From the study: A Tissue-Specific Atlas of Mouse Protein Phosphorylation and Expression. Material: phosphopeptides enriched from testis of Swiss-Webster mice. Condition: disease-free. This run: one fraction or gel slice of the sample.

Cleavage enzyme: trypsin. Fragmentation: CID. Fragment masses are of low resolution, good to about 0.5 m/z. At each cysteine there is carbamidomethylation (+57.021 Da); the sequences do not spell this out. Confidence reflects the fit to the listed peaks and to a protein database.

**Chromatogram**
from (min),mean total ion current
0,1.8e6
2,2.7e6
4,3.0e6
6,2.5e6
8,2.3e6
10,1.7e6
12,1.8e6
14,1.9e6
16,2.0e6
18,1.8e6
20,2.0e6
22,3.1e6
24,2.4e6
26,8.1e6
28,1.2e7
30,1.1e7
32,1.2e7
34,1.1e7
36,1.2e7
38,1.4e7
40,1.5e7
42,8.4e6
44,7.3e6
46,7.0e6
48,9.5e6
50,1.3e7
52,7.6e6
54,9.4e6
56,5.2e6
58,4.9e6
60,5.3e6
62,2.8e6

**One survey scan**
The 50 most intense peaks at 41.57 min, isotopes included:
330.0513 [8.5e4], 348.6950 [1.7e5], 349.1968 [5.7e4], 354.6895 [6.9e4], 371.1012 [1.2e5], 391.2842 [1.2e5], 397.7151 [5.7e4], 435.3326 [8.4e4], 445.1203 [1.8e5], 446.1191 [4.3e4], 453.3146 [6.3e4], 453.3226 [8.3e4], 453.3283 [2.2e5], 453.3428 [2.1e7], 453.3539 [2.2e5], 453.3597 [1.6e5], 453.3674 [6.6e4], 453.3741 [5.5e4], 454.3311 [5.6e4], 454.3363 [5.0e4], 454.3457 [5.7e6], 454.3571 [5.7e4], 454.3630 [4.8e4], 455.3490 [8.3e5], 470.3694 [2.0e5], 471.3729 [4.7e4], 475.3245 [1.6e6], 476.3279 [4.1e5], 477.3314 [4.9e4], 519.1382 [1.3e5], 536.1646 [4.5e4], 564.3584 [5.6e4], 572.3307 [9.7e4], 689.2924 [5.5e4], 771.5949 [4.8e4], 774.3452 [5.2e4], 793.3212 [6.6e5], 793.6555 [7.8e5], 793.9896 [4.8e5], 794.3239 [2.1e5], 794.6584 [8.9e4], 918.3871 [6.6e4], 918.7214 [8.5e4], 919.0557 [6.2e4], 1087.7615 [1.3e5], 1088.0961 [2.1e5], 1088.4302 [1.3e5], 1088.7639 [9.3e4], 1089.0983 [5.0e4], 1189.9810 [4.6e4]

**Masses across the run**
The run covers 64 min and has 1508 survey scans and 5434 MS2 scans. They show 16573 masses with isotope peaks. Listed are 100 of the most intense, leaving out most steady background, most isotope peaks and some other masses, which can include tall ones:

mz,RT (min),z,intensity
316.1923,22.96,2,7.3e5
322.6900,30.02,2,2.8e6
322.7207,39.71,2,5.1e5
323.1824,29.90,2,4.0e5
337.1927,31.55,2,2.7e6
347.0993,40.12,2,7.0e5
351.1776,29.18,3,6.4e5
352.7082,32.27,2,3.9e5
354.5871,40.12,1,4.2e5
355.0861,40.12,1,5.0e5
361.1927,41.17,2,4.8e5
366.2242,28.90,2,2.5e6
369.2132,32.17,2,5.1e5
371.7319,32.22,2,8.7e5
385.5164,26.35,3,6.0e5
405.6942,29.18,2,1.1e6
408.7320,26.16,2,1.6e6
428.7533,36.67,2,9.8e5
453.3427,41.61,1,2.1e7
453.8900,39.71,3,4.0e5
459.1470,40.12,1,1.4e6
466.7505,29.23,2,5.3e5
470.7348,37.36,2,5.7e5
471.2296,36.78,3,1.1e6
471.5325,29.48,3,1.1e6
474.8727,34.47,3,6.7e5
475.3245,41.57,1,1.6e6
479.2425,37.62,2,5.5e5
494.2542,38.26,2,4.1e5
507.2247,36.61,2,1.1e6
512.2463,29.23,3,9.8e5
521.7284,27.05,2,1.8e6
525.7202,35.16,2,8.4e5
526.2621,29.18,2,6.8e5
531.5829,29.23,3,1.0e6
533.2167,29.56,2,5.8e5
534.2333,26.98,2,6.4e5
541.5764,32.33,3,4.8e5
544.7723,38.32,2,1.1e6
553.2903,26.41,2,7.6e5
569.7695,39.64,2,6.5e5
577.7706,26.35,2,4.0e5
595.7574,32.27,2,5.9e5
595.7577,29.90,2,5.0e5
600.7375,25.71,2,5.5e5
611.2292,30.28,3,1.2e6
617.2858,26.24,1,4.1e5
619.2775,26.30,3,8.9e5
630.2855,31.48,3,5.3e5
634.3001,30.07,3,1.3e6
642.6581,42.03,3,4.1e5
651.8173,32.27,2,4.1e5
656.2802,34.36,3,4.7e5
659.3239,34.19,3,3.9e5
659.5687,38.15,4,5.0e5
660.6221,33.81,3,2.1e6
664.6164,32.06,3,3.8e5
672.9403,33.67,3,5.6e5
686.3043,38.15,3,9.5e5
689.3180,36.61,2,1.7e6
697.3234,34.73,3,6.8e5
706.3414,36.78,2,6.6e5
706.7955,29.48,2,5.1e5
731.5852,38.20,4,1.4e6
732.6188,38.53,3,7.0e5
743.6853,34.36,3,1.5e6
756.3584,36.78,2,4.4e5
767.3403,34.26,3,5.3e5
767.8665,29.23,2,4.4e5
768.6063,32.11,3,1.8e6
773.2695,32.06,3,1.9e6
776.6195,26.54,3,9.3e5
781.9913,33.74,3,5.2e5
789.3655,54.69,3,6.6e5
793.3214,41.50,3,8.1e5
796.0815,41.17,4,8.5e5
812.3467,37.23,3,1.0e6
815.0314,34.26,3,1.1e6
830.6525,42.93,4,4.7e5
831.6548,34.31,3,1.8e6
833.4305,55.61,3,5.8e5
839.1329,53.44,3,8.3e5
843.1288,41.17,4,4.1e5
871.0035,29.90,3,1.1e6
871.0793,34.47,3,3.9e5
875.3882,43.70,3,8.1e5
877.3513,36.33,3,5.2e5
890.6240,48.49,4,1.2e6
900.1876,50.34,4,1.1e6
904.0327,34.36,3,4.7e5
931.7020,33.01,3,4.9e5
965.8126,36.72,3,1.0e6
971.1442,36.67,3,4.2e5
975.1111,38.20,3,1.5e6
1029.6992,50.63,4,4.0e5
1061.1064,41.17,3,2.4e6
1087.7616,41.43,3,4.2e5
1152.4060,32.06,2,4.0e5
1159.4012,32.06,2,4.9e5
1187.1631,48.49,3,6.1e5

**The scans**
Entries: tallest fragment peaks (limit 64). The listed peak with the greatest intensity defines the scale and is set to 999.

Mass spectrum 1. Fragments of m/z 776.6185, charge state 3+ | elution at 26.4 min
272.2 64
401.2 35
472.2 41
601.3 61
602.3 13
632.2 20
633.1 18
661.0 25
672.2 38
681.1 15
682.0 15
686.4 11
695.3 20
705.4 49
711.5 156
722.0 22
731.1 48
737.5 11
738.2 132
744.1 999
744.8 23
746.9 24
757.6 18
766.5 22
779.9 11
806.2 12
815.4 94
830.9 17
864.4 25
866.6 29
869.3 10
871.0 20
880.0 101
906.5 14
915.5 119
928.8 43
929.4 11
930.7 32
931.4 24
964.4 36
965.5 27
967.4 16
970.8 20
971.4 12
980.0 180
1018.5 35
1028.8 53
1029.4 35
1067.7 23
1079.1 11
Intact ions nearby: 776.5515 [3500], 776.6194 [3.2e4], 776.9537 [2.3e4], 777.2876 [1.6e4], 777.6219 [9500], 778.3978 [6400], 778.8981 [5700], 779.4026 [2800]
Explained peaks: [(272.2, "y2+"), (401.2, "y3+"), (472.2, "y4+"), (601.3, "y5+"), (746.9, "y14++"), (864.4, "b18++"), (928.8, "b19++"), (964.4, "b20++"), (1018.5, "y21-H3PO4++"), (661.0, "b15-H3PO4++"), (815.4, "b18-H3PO4++"), (880.0, "b19-H3PO4++"), (915.5, "b20-H3PO4++"), (980.0, "b21-H3PO4++"), (738.2, "y14-NH3++ or y14-H2O++"), (744.1, "precursor-H3PO4+++"), (602.3, "y5+ 13C")]
Likeliest peptide: GHPSAGAEEEGGS(+79.97)DGS(+79.97)AAEAEPR
Reliability: 85%
Alternatives: GHPS(+79.97)AGAEEEGGSDGS(+79.97)AAEAEPR 10%
Too few site-determining ions to place the modification firmly.
Protein: Eukaryotic translation initiation factor 3 subunit B (Eif3b, Q8JZQ9)

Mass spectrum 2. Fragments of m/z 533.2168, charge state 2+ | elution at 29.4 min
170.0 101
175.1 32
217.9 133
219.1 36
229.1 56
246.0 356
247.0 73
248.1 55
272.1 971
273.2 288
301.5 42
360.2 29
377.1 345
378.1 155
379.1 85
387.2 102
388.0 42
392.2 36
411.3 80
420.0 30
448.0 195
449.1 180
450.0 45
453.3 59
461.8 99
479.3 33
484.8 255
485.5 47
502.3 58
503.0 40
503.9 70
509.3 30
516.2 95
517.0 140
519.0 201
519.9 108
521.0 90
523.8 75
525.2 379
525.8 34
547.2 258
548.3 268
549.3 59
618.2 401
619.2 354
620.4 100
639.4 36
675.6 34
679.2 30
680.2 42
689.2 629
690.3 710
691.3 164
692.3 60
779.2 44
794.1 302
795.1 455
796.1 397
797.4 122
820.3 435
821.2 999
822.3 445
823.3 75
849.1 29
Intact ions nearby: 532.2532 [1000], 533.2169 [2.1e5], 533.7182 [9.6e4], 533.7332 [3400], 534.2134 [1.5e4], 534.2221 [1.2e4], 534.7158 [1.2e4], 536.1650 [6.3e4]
Explained peaks: [(175.1, "y1+"), (272.1, "y2+"), (387.2, "y3+"), (547.2, "y4+"), (618.2, "y5+"), (689.2, "y6+"), (820.3, "y7+"), (246.0, "b2+"), (377.1, "b3+"), (448.0, "b4+"), (519.0, "b5+"), (679.2, "b6+"), (794.1, "b7+"), (229.1, "b2-NH3+"), (360.2, "b3-NH3+"), (217.9, "a2+"), (525.2, "precursor-NH3++")]
Likeliest peptide: NMMAACDPR
Reliability: 99%
Protein: Tubulin beta-5 chain (Tubb5, P99024) (or a close relative)

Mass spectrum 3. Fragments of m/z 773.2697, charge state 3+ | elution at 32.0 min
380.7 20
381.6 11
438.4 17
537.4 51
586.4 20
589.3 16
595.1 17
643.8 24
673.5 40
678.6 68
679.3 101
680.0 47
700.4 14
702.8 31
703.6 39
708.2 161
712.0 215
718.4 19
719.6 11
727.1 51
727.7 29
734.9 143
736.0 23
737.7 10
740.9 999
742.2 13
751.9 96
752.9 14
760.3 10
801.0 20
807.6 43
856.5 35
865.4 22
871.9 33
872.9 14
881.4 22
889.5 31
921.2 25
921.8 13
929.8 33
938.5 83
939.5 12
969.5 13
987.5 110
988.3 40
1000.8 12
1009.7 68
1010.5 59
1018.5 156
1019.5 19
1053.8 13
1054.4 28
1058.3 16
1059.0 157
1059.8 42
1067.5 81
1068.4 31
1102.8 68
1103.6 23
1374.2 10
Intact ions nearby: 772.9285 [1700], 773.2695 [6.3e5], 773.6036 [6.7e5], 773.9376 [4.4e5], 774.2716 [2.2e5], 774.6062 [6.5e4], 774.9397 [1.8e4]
Explained peaks: [(380.7, "y7++"), (643.8, "y11++"), (727.1, "y12++"), (801.0, "y13++"), (929.8, "y15++"), (987.5, "y16++"), (1067.5, "y17++"), (712.0, "y17+++"), (1102.8, "y18++"), (537.4, "y10-H3PO4++"), (751.9, "y13-H3PO4++"), (938.5, "y16-H3PO4++"), (1018.5, "y17-H3PO4++"), (679.3, "y17-H3PO4+++"), (673.5, "b11-H3PO4++"), (740.9, "precursor-H3PO4+++")]
Likeliest peptide: IACDEEFS(+79.97)DS(+79.97)EDEGEGGRR
Reliability: 99%
Protein: Histone deacetylase 2 (Hdac2, P70288)

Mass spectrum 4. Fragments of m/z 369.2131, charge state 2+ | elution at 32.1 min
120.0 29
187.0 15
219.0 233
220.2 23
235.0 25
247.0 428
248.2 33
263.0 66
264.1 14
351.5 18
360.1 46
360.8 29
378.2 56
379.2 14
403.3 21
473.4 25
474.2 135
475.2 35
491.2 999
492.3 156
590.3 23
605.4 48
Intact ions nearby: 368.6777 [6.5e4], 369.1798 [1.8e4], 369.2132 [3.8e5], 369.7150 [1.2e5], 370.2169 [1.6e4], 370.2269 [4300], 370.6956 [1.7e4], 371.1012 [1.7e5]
Explained peaks: [(378.2, "y4+"), (491.2, "y5+"), (590.3, "y6+"), (247.0, "b2+"), (473.4, "y5-H2O+"), (474.2, "y5-NH3+"), (219.0, "a2+"), (379.2, "y4+ 13C"), (475.2, "y5-NH3+ 13C"), (492.3, "y5+ 13C")]
Likeliest peptide: FVLSSGK
Reliability: 95%
Protein: Calreticulin (Calr, P14211)

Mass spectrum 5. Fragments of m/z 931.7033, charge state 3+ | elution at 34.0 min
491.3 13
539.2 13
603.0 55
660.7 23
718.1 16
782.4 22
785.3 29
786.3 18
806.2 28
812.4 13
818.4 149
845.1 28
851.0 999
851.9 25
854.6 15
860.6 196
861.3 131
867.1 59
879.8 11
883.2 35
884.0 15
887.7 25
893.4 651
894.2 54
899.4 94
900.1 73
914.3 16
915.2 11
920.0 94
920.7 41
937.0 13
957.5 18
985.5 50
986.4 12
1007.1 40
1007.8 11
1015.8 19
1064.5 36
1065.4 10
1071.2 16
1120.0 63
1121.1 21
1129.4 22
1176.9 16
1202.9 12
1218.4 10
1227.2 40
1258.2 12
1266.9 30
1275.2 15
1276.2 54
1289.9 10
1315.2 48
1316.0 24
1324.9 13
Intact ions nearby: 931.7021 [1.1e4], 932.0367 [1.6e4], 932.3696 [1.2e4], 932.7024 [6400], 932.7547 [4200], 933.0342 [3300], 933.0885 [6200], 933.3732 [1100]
Explained peaks: [(806.2, "y7+"), (603.0, "y10++"), (782.4, "y13++"), (1007.1, "y16++"), (1064.5, "y17++"), (818.4, "y20+++"), (920.0, "y8+ or a8+"), (899.4, "precursor-H3PO4+++")]
Likeliest peptide: ENPPVEDS(+79.97)S(+79.97)DEDDKRNPGNLYDK
Reliability: 98%
Protein: Dolichyl-diphosphooligosaccharide--protein glycosyltransferase subunit STT3B (Stt3b, Q3TDQ1)

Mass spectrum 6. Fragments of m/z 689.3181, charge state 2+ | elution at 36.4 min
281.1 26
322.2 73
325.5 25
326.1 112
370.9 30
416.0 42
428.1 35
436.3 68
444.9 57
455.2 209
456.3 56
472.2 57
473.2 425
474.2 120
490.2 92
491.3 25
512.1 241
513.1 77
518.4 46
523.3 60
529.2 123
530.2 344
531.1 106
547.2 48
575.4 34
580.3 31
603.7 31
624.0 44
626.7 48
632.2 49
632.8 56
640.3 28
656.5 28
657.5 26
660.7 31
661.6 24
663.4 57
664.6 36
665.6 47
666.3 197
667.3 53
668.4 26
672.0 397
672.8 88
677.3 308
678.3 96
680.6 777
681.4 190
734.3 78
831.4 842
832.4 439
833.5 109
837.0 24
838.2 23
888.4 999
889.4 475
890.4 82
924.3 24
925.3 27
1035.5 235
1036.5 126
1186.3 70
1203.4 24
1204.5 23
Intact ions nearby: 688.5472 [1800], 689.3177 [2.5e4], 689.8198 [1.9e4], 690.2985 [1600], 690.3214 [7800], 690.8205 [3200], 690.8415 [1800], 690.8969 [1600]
Explained peaks: [(322.2, "y2+"), (436.3, "y3+"), (523.3, "y4+"), (580.3, "y5+"), (677.3, "y6+"), (734.3, "y7+"), (831.4, "y8+"), (888.4, "y9+"), (1035.5, "y10+"), (575.4, "y11++"), (603.7, "y12++"), (660.7, "y14++"), (490.2, "b6+"), (547.2, "b7+"), (1203.4, "b14+"), (326.1, "b5-NH3+"), (472.2, "b6-H2O+"), (473.2, "b6-NH3+"), (529.2, "b7-H2O+"), (530.2, "b7-NH3+"), (838.2, "b11-NH3+"), (924.3, "b12-H2O+"), (925.3, "b12-NH3+"), (680.6, "precursor-H2O++"), (474.2, "b6-NH3+ 13C"), (491.3, "b6+ 13C"), (531.1, "b7-NH3+ 13C"), (678.3, "y6+ 13C"), (832.4, "y8+ 13C"), (889.4, "y9+ 13C"), (1036.5, "y10+ 13C")]
Likeliest peptide: GGGGNFGPGPGSNFR
Reliability: 99%
Protein: Heterogeneous nuclear ribonucleoproteins A2/B1 (Hnrnpa2b1, O88569)

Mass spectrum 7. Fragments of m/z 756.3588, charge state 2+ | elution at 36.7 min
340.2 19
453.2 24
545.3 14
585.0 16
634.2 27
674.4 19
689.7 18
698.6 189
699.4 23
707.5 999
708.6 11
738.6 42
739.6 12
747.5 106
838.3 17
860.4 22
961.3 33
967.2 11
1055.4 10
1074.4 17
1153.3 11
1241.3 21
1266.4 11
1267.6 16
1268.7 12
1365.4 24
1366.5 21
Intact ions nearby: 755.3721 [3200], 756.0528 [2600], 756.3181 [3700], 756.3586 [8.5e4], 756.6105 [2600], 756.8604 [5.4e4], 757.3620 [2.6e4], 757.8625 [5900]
Explained peaks: [(545.3, "y5+"), (860.4, "y8+"), (961.3, "y9+"), (1241.3, "y11+"), (838.3, "b7+"), (1153.3, "b10+"), (1365.4, "b12+"), (340.2, "b3-H3PO4+"), (453.2, "b4-H3PO4+"), (1055.4, "b10-H3PO4+"), (1267.6, "b12-H3PO4+"), (707.5, "precursor-H3PO4++"), (747.5, "precursor-H2O++"), (1268.7, "b12-H3PO4+ 13C"), (1366.5, "b12+ 13C")]
Likeliest peptide: RNS(+79.97)LTGEEGELVK
Reliability: 98%
Protein: Sphingosine-1-phosphate phosphatase 1 (Sgpp1, Q9JI99)

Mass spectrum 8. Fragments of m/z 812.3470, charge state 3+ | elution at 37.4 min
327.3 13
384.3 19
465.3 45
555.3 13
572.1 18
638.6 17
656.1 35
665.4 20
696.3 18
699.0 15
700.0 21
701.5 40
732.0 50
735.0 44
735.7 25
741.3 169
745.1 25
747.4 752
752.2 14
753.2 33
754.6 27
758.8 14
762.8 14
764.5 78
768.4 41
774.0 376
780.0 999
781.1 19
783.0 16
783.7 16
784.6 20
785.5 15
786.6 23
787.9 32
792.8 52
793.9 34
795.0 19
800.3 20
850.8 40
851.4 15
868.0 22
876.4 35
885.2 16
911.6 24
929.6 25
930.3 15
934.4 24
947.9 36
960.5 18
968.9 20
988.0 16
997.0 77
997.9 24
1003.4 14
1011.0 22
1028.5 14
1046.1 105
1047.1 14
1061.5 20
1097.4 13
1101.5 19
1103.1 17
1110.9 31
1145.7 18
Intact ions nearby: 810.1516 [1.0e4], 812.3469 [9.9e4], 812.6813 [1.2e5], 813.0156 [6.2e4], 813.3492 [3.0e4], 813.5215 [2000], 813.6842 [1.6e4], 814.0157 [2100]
Explained peaks: [(465.3, "y8++"), (792.8, "y14++"), (1046.1, "y18++"), (868.0, "b16++"), (997.0, "y18-H3PO4++"), (780.0, "precursor-H3PO4+++")]
Likeliest peptide: GSAEGS(+79.97)S(+79.97)DEEGKLVIDEPAKEK
Reliability: 98%
Protein: Hepatoma-derived growth factor (Hdgf, P51859)

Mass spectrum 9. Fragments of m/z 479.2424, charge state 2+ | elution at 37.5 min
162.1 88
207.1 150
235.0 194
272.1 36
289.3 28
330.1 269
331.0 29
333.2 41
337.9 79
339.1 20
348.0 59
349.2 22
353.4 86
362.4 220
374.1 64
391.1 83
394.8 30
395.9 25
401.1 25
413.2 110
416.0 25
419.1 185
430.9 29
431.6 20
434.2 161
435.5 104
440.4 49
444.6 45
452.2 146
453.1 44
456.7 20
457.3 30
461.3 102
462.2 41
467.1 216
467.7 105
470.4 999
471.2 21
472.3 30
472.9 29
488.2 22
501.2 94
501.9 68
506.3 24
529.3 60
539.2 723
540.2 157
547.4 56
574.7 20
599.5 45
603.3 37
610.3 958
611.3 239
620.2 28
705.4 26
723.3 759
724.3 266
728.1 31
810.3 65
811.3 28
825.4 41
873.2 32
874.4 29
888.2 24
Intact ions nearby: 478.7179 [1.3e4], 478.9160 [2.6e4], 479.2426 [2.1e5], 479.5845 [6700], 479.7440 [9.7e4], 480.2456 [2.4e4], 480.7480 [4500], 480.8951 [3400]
Explained peaks: [(452.2, "y3+"), (539.2, "y4+"), (610.3, "y5+"), (723.3, "y6+"), (362.4, "y6++"), (810.3, "y7+"), (235.0, "b2+"), (419.1, "b4+"), (506.3, "b5+"), (620.2, "b6+"), (434.2, "y3-H2O+"), (705.4, "y6-H2O+"), (353.4, "y6-H2O++"), (330.1, "b3-H2O+"), (401.1, "b4-H2O+"), (488.2, "b5-H2O+"), (603.3, "b6-NH3+"), (207.1, "a2+"), (470.4, "precursor-H2O++"), (453.1, "y3+ 13C"), (540.2, "y4+ 13C"), (611.3, "y5+ 13C"), (724.3, "y6+ 13C"), (811.3, "y7+ 13C")]
Likeliest peptide: FSIASNYR
Reliability: 99%
Protein: Serine protease inhibitor A3K (Serpina3k, P07759)

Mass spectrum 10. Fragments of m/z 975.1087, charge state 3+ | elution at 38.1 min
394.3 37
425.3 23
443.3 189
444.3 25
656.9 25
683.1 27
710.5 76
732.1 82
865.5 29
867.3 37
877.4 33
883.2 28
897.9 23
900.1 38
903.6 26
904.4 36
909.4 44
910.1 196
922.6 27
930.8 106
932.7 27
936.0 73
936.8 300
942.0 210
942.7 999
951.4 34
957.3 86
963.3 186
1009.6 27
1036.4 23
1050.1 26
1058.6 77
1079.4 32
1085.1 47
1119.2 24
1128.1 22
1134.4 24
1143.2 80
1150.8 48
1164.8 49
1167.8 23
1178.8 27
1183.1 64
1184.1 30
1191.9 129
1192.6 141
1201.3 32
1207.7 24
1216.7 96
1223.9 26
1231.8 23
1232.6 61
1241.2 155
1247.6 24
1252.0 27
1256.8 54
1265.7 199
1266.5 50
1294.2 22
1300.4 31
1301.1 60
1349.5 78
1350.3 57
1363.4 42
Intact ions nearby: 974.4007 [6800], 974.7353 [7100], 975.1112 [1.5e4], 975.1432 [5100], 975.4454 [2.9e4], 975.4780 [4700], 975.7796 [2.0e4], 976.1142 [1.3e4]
Explained peaks: [(443.3, "y4+"), (710.5, "y7+"), (877.4, "y8+"), (732.1, "y13++"), (1085.1, "y19++"), (1265.7, "y22++"), (394.3, "b4+"), (951.4, "b9+"), (930.8, "b17++"), (1241.2, "b22++"), (425.3, "y4-H2O+"), (1216.7, "y22-H3PO4++"), (1058.6, "b19-H3PO4++"), (1191.9, "b21++ or b22-H3PO4++"), (942.7, "precursor-H3PO4+++"), (444.3, "y4+ 13C")]
Likeliest peptide: KPPAPPS(+79.97)PVQSQS(+79.97)PSTNWS(+79.97)PAVPAKK
Reliability: 65%
Alternatives: KPPAPPS(+79.97)PVQS(+79.97)QSPSTNWS(+79.97)PAVPAKK 25%
Too few site-determining ions to place the modification firmly.
Protein: Serine/arginine repetitive matrix protein 1 (Srrm1, Q52KI8)

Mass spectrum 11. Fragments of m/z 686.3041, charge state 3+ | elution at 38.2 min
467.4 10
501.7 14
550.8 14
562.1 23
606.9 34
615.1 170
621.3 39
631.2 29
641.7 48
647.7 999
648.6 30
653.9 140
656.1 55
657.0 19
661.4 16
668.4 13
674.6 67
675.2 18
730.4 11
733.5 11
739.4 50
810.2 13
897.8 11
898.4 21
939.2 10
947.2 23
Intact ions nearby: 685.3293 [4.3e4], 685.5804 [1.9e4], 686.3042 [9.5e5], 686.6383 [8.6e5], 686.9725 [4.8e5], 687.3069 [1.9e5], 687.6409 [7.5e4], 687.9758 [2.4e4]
Explained peaks: [(656.1, "y11++"), (739.4, "y12++"), (606.9, "y11-H3PO4++")]
Likeliest peptide: EGNHAAS(+79.97)PLS(+79.97)LSSEKIEK
Reliability: 65%
Alternatives: EGNHAAS(+79.97)PLSLS(+79.97)SEKIEK 15%
Too few site-determining ions to place the modification firmly.
Protein: Synaptonemal complex protein 2 (Sycp2, Q9CUU3)

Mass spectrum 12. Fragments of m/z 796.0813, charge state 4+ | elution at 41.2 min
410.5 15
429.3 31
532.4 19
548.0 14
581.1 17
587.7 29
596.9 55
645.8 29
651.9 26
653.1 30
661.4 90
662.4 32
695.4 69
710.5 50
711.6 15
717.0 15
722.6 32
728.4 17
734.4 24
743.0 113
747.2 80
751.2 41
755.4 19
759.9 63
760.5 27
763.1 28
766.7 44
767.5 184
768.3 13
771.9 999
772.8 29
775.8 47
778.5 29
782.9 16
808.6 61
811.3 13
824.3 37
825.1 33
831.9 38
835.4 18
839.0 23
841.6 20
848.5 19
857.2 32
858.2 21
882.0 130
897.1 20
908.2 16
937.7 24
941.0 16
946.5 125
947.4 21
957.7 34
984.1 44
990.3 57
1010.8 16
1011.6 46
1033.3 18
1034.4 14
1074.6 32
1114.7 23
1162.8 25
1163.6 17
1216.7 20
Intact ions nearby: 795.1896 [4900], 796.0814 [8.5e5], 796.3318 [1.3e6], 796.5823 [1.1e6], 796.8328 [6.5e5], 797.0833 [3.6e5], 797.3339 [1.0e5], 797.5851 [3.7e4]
Explained peaks: [(759.9, "y13++"), (824.3, "y14++"), (882.0, "y15++"), (946.5, "y16++"), (751.2, "b6+"), (767.5, "b12++"), (596.9, "b10-H3PO4++"), (743.0, "b18-H3PO4+++"), (661.4, "y6+ or b11-H3PO4++"), (771.9, "precursor-H3PO4++++")]
Likeliest peptide: NVRS(+79.97)DVS(+79.97)DQEEDEESERCPVSINLSK
Reliability: 99%
Protein: Pericentriolar material 1 protein (Pcm1, Q9R0L6)

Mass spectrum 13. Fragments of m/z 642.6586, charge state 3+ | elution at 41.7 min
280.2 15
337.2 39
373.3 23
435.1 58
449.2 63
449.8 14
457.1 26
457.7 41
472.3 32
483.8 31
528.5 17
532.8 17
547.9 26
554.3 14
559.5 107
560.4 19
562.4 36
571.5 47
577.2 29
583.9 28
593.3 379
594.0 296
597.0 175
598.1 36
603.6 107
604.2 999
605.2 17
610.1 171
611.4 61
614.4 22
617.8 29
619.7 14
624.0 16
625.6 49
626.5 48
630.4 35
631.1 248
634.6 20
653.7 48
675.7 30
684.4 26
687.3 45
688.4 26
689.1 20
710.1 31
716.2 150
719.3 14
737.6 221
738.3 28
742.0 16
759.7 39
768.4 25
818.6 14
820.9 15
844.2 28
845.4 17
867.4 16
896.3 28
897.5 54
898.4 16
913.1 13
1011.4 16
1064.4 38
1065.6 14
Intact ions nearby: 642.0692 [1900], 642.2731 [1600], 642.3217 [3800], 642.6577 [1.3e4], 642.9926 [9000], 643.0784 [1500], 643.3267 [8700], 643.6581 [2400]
Explained peaks: [(373.3, "y3+"), (472.3, "y4+"), (559.5, "y5+"), (687.3, "y6+"), (897.5, "y8+"), (449.2, "y8++"), (1064.4, "y9+"), (597.0, "y10++"), (737.6, "y13++"), (684.4, "b11++"), (483.8, "y9-H3PO4++"), (435.1, "b3-H2O+"), (716.2, "b6-H2O+"), (571.5, "b10-H3PO4++"), (593.3, "a5+"), (604.2, "b5-NH3+ or y11-H3PO4++"), (610.1, "precursor-H3PO4+++"), (560.4, "y5+ 13C"), (898.4, "y8+ 13C")]
Likeliest peptide: ERS(+79.97)PALKS(+79.97)PLQSVVVR
Reliability: 99%
Protein: Thyroid hormone receptor-associated protein 3 (Thrap3, Q569Z6)

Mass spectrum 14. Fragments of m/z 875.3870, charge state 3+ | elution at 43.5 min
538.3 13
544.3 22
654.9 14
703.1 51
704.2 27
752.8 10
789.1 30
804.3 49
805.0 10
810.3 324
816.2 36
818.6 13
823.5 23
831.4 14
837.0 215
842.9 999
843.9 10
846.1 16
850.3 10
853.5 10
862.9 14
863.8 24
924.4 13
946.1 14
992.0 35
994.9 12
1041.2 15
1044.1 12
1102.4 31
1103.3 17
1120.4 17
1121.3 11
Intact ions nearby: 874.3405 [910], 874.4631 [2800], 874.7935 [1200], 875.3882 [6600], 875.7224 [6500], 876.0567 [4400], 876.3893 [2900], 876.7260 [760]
Explained peaks: [(703.1, "y12++"), (789.1, "y14++"), (544.3, "b5+"), (992.0, "y18-H3PO4++"), (842.9, "precursor-H3PO4+++")]
Likeliest peptide: GNRTDGS(+79.97)IS(+79.97)GDRQPVTVADYISR
Reliability: 85%
Protein: FMR1 autosomal homolog 2 (Fxr2, A0A991EKZ2)

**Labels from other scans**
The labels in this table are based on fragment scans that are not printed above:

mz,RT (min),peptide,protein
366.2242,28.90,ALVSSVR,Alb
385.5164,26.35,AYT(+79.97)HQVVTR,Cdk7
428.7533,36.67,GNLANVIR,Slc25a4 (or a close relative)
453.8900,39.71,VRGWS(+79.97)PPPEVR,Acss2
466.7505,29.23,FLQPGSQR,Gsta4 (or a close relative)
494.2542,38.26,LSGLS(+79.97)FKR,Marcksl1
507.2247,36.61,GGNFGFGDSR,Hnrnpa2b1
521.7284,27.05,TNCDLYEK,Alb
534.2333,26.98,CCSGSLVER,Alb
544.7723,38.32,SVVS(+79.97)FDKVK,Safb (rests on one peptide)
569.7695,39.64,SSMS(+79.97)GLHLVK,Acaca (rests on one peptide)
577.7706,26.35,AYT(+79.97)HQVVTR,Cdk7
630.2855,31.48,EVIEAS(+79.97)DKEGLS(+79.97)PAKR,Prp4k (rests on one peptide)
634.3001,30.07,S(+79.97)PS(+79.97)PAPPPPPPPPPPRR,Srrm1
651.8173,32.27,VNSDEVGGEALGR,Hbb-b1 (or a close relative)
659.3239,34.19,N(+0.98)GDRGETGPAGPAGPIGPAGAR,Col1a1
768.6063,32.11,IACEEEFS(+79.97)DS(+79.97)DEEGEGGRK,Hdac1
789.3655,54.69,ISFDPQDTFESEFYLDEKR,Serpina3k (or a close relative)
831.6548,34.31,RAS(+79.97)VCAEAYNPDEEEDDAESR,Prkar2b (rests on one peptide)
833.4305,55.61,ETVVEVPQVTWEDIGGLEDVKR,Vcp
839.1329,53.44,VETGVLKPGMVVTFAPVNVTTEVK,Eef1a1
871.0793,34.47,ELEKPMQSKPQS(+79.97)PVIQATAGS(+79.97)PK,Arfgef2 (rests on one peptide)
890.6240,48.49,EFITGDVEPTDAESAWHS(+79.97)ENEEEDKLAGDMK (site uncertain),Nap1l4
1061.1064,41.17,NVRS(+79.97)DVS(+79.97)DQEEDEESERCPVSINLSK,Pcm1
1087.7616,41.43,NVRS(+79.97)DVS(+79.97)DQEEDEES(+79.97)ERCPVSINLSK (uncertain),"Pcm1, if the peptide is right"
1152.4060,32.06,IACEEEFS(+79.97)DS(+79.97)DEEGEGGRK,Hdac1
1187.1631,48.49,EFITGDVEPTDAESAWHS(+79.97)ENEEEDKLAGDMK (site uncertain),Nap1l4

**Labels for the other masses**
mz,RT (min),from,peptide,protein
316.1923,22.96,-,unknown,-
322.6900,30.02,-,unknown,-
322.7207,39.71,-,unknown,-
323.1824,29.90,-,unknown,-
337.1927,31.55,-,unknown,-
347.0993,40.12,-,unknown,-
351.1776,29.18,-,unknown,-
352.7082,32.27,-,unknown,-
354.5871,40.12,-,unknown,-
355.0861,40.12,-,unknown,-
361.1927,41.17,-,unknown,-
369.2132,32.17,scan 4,FVLSSGK,Calr
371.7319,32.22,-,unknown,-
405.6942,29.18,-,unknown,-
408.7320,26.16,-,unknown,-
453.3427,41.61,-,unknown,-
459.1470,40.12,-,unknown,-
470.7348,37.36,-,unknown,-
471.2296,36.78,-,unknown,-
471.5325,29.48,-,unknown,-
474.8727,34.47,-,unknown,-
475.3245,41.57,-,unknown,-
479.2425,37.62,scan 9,FSIASNYR,Serpina3k
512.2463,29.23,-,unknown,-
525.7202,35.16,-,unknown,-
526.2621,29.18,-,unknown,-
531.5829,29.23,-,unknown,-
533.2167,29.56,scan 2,NMMAACDPR,Tubb5 (or a close relative)
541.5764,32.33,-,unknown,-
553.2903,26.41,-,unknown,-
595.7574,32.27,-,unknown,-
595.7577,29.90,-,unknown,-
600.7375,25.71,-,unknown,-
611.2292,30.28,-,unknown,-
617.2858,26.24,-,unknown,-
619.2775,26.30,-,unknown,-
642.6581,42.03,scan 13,ERS(+79.97)PALKS(+79.97)PLQSVVVR,Thrap3
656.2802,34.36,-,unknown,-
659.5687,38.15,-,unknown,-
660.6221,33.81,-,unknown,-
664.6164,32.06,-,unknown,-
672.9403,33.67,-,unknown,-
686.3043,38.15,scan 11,EGNHAAS(+79.97)PLS(+79.97)LSSEKIEK (site uncertain),Sycp2
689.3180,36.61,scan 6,GGGGNFGPGPGSNFR,Hnrnpa2b1
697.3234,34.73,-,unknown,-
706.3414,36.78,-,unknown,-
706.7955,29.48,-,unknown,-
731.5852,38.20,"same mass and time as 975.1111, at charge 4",KPPAPPS(+79.97)PVQSQS(+79.97)PSTNWS(+79.97)PAVPAKK (site uncertain),Srrm1
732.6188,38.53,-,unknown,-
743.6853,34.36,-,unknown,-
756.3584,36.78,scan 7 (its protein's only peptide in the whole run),RNS(+79.97)LTGEEGELVK,Sgpp1 (rests on one peptide)
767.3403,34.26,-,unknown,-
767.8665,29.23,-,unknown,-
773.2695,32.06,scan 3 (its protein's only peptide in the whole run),IACDEEFS(+79.97)DS(+79.97)EDEGEGGRR,Hdac2 (rests on one peptide)
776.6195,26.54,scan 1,GHPSAGAEEEGGS(+79.97)DGS(+79.97)AAEAEPR (site uncertain),Eif3b
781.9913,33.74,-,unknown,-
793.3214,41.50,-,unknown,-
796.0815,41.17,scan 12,NVRS(+79.97)DVS(+79.97)DQEEDEESERCPVSINLSK,Pcm1
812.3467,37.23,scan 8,GSAEGS(+79.97)S(+79.97)DEEGKLVIDEPAKEK,Hdgf
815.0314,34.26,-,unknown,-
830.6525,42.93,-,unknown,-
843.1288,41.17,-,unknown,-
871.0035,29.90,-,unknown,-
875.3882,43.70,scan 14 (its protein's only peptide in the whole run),GNRTDGS(+79.97)IS(+79.97)GDRQPVTVADYISR,Fxr2 (rests on one peptide)
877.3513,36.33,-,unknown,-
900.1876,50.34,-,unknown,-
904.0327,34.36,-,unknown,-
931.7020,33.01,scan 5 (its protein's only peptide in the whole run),ENPPVEDS(+79.97)S(+79.97)DEDDKRNPGNLYDK,Stt3b (rests on one peptide)
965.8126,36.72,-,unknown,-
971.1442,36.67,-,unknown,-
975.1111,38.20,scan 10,KPPAPPS(+79.97)PVQSQS(+79.97)PSTNWS(+79.97)PAVPAKK (site uncertain),Srrm1
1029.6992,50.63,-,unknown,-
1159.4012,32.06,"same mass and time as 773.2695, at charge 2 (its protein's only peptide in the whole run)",IACDEEFS(+79.97)DS(+79.97)EDEGEGGRR,Hdac2 (rests on one peptide)

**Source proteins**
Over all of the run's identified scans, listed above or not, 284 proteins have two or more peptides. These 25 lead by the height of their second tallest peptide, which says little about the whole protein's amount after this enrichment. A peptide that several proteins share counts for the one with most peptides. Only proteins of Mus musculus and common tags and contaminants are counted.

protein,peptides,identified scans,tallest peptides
"Albumin (Alb, P07724)",18,24,2.5e6 1.8e6 6.4e5
"Serine/arginine repetitive matrix protein 1 (Srrm1, Q52KI8)",8,25,1.5e6 1.3e6 1.2e6
"Heterogeneous nuclear ribonucleoproteins A2/B1 (Hnrnpa2b1, O88569)",6,6,1.7e6 1.1e6 2.7e5
"Serine protease inhibitor A3K (Serpina3k, P07759)",4,5,6.6e5 5.5e5 4.3e4
"Synaptonemal complex protein 2 (Sycp2, Q9CUU3)",6,9,9.5e5 4.7e5 3.6e4
"Glyceraldehyde-3-phosphate dehydrogenase (Gapdh, P16858)",4,5,5.7e5 3.1e5 6.1e4
"Elongation factor 1-alpha 1 (Eef1a1, P10126)",4,7,8.3e5 3.0e5 4.8e4
"Endoplasmin (Hsp90b1, P08113)",9,9,2.7e5 2.7e5 6.4e4
"Glutathione S-transferase Mu 2 (Gstm2, P15626)",8,12,3.0e5 2.5e5 1.8e5
"Vimentin (Vim, P20152)",8,9,2.9e5 2.5e5 1.9e5
"Bcl-2-associated transcription factor 1 (Bclaf1, Q8K019)",4,6,8.8e5 2.4e5 1.6e5
"Serine/arginine repetitive matrix protein 2 (Srrm2, Q8BTI8)",11,22,1.1e6 2.1e5 1.4e5
"Testicular spindle-associated protein SHCBP1L (Shcbp1l, Q3TTP0)",3,3,2.5e5 1.6e5 1.2e4
"Heterogeneous nuclear ribonucleoprotein U (Hnrnpu, Q8VEK3)",2,3,2.0e5 1.6e5
"28 kDa heat- and acid-stable phosphoprotein (Pdap1, Q3UHX2)",2,5,1.9e5 1.5e5
"Heterogeneous nuclear ribonucleoprotein M (Hnrnpm, Q9D0E1)",9,11,1.7e5 1.4e5 1.1e5
"Hemoglobin subunit beta-1 (Hbb-b1, P02088)",5,6,4.1e5 1.3e5 2.7e4
"SWI/SNF-related matrix-associated actin-dependent regulator of chromatin subfamily A containing DEAD/H box 1 (Smarcad1, Q04692)",2,4,2.0e5 1.3e5
"Elongation factor 2 (Eef2, P58252)",8,8,2.9e5 1.1e5 4.6e4
"T-complex protein 1 subunit beta (Cct2, P80314)",4,6,6.2e5 1.1e5 2.3e4
"HIRA-interacting protein 3 (Hirip3, Q8BLH7)",2,2,3.2e5 1.1e5
"Stathmin (Stmn1, P54227)",4,7,1.6e5 1.0e5 1.6e4
"NADP-dependent malic enzyme (Me1, P06801)",2,3,1.2e5 1.0e5
"Peroxiredoxin-2 (Prdx2, Q61171)",2,2,1.2e5 1.0e5
"Histone H2B type 1-C/E/G (H2bc4, Q6ZWY9) (or a close relative)",4,5,1.9e5 9.7e4 6100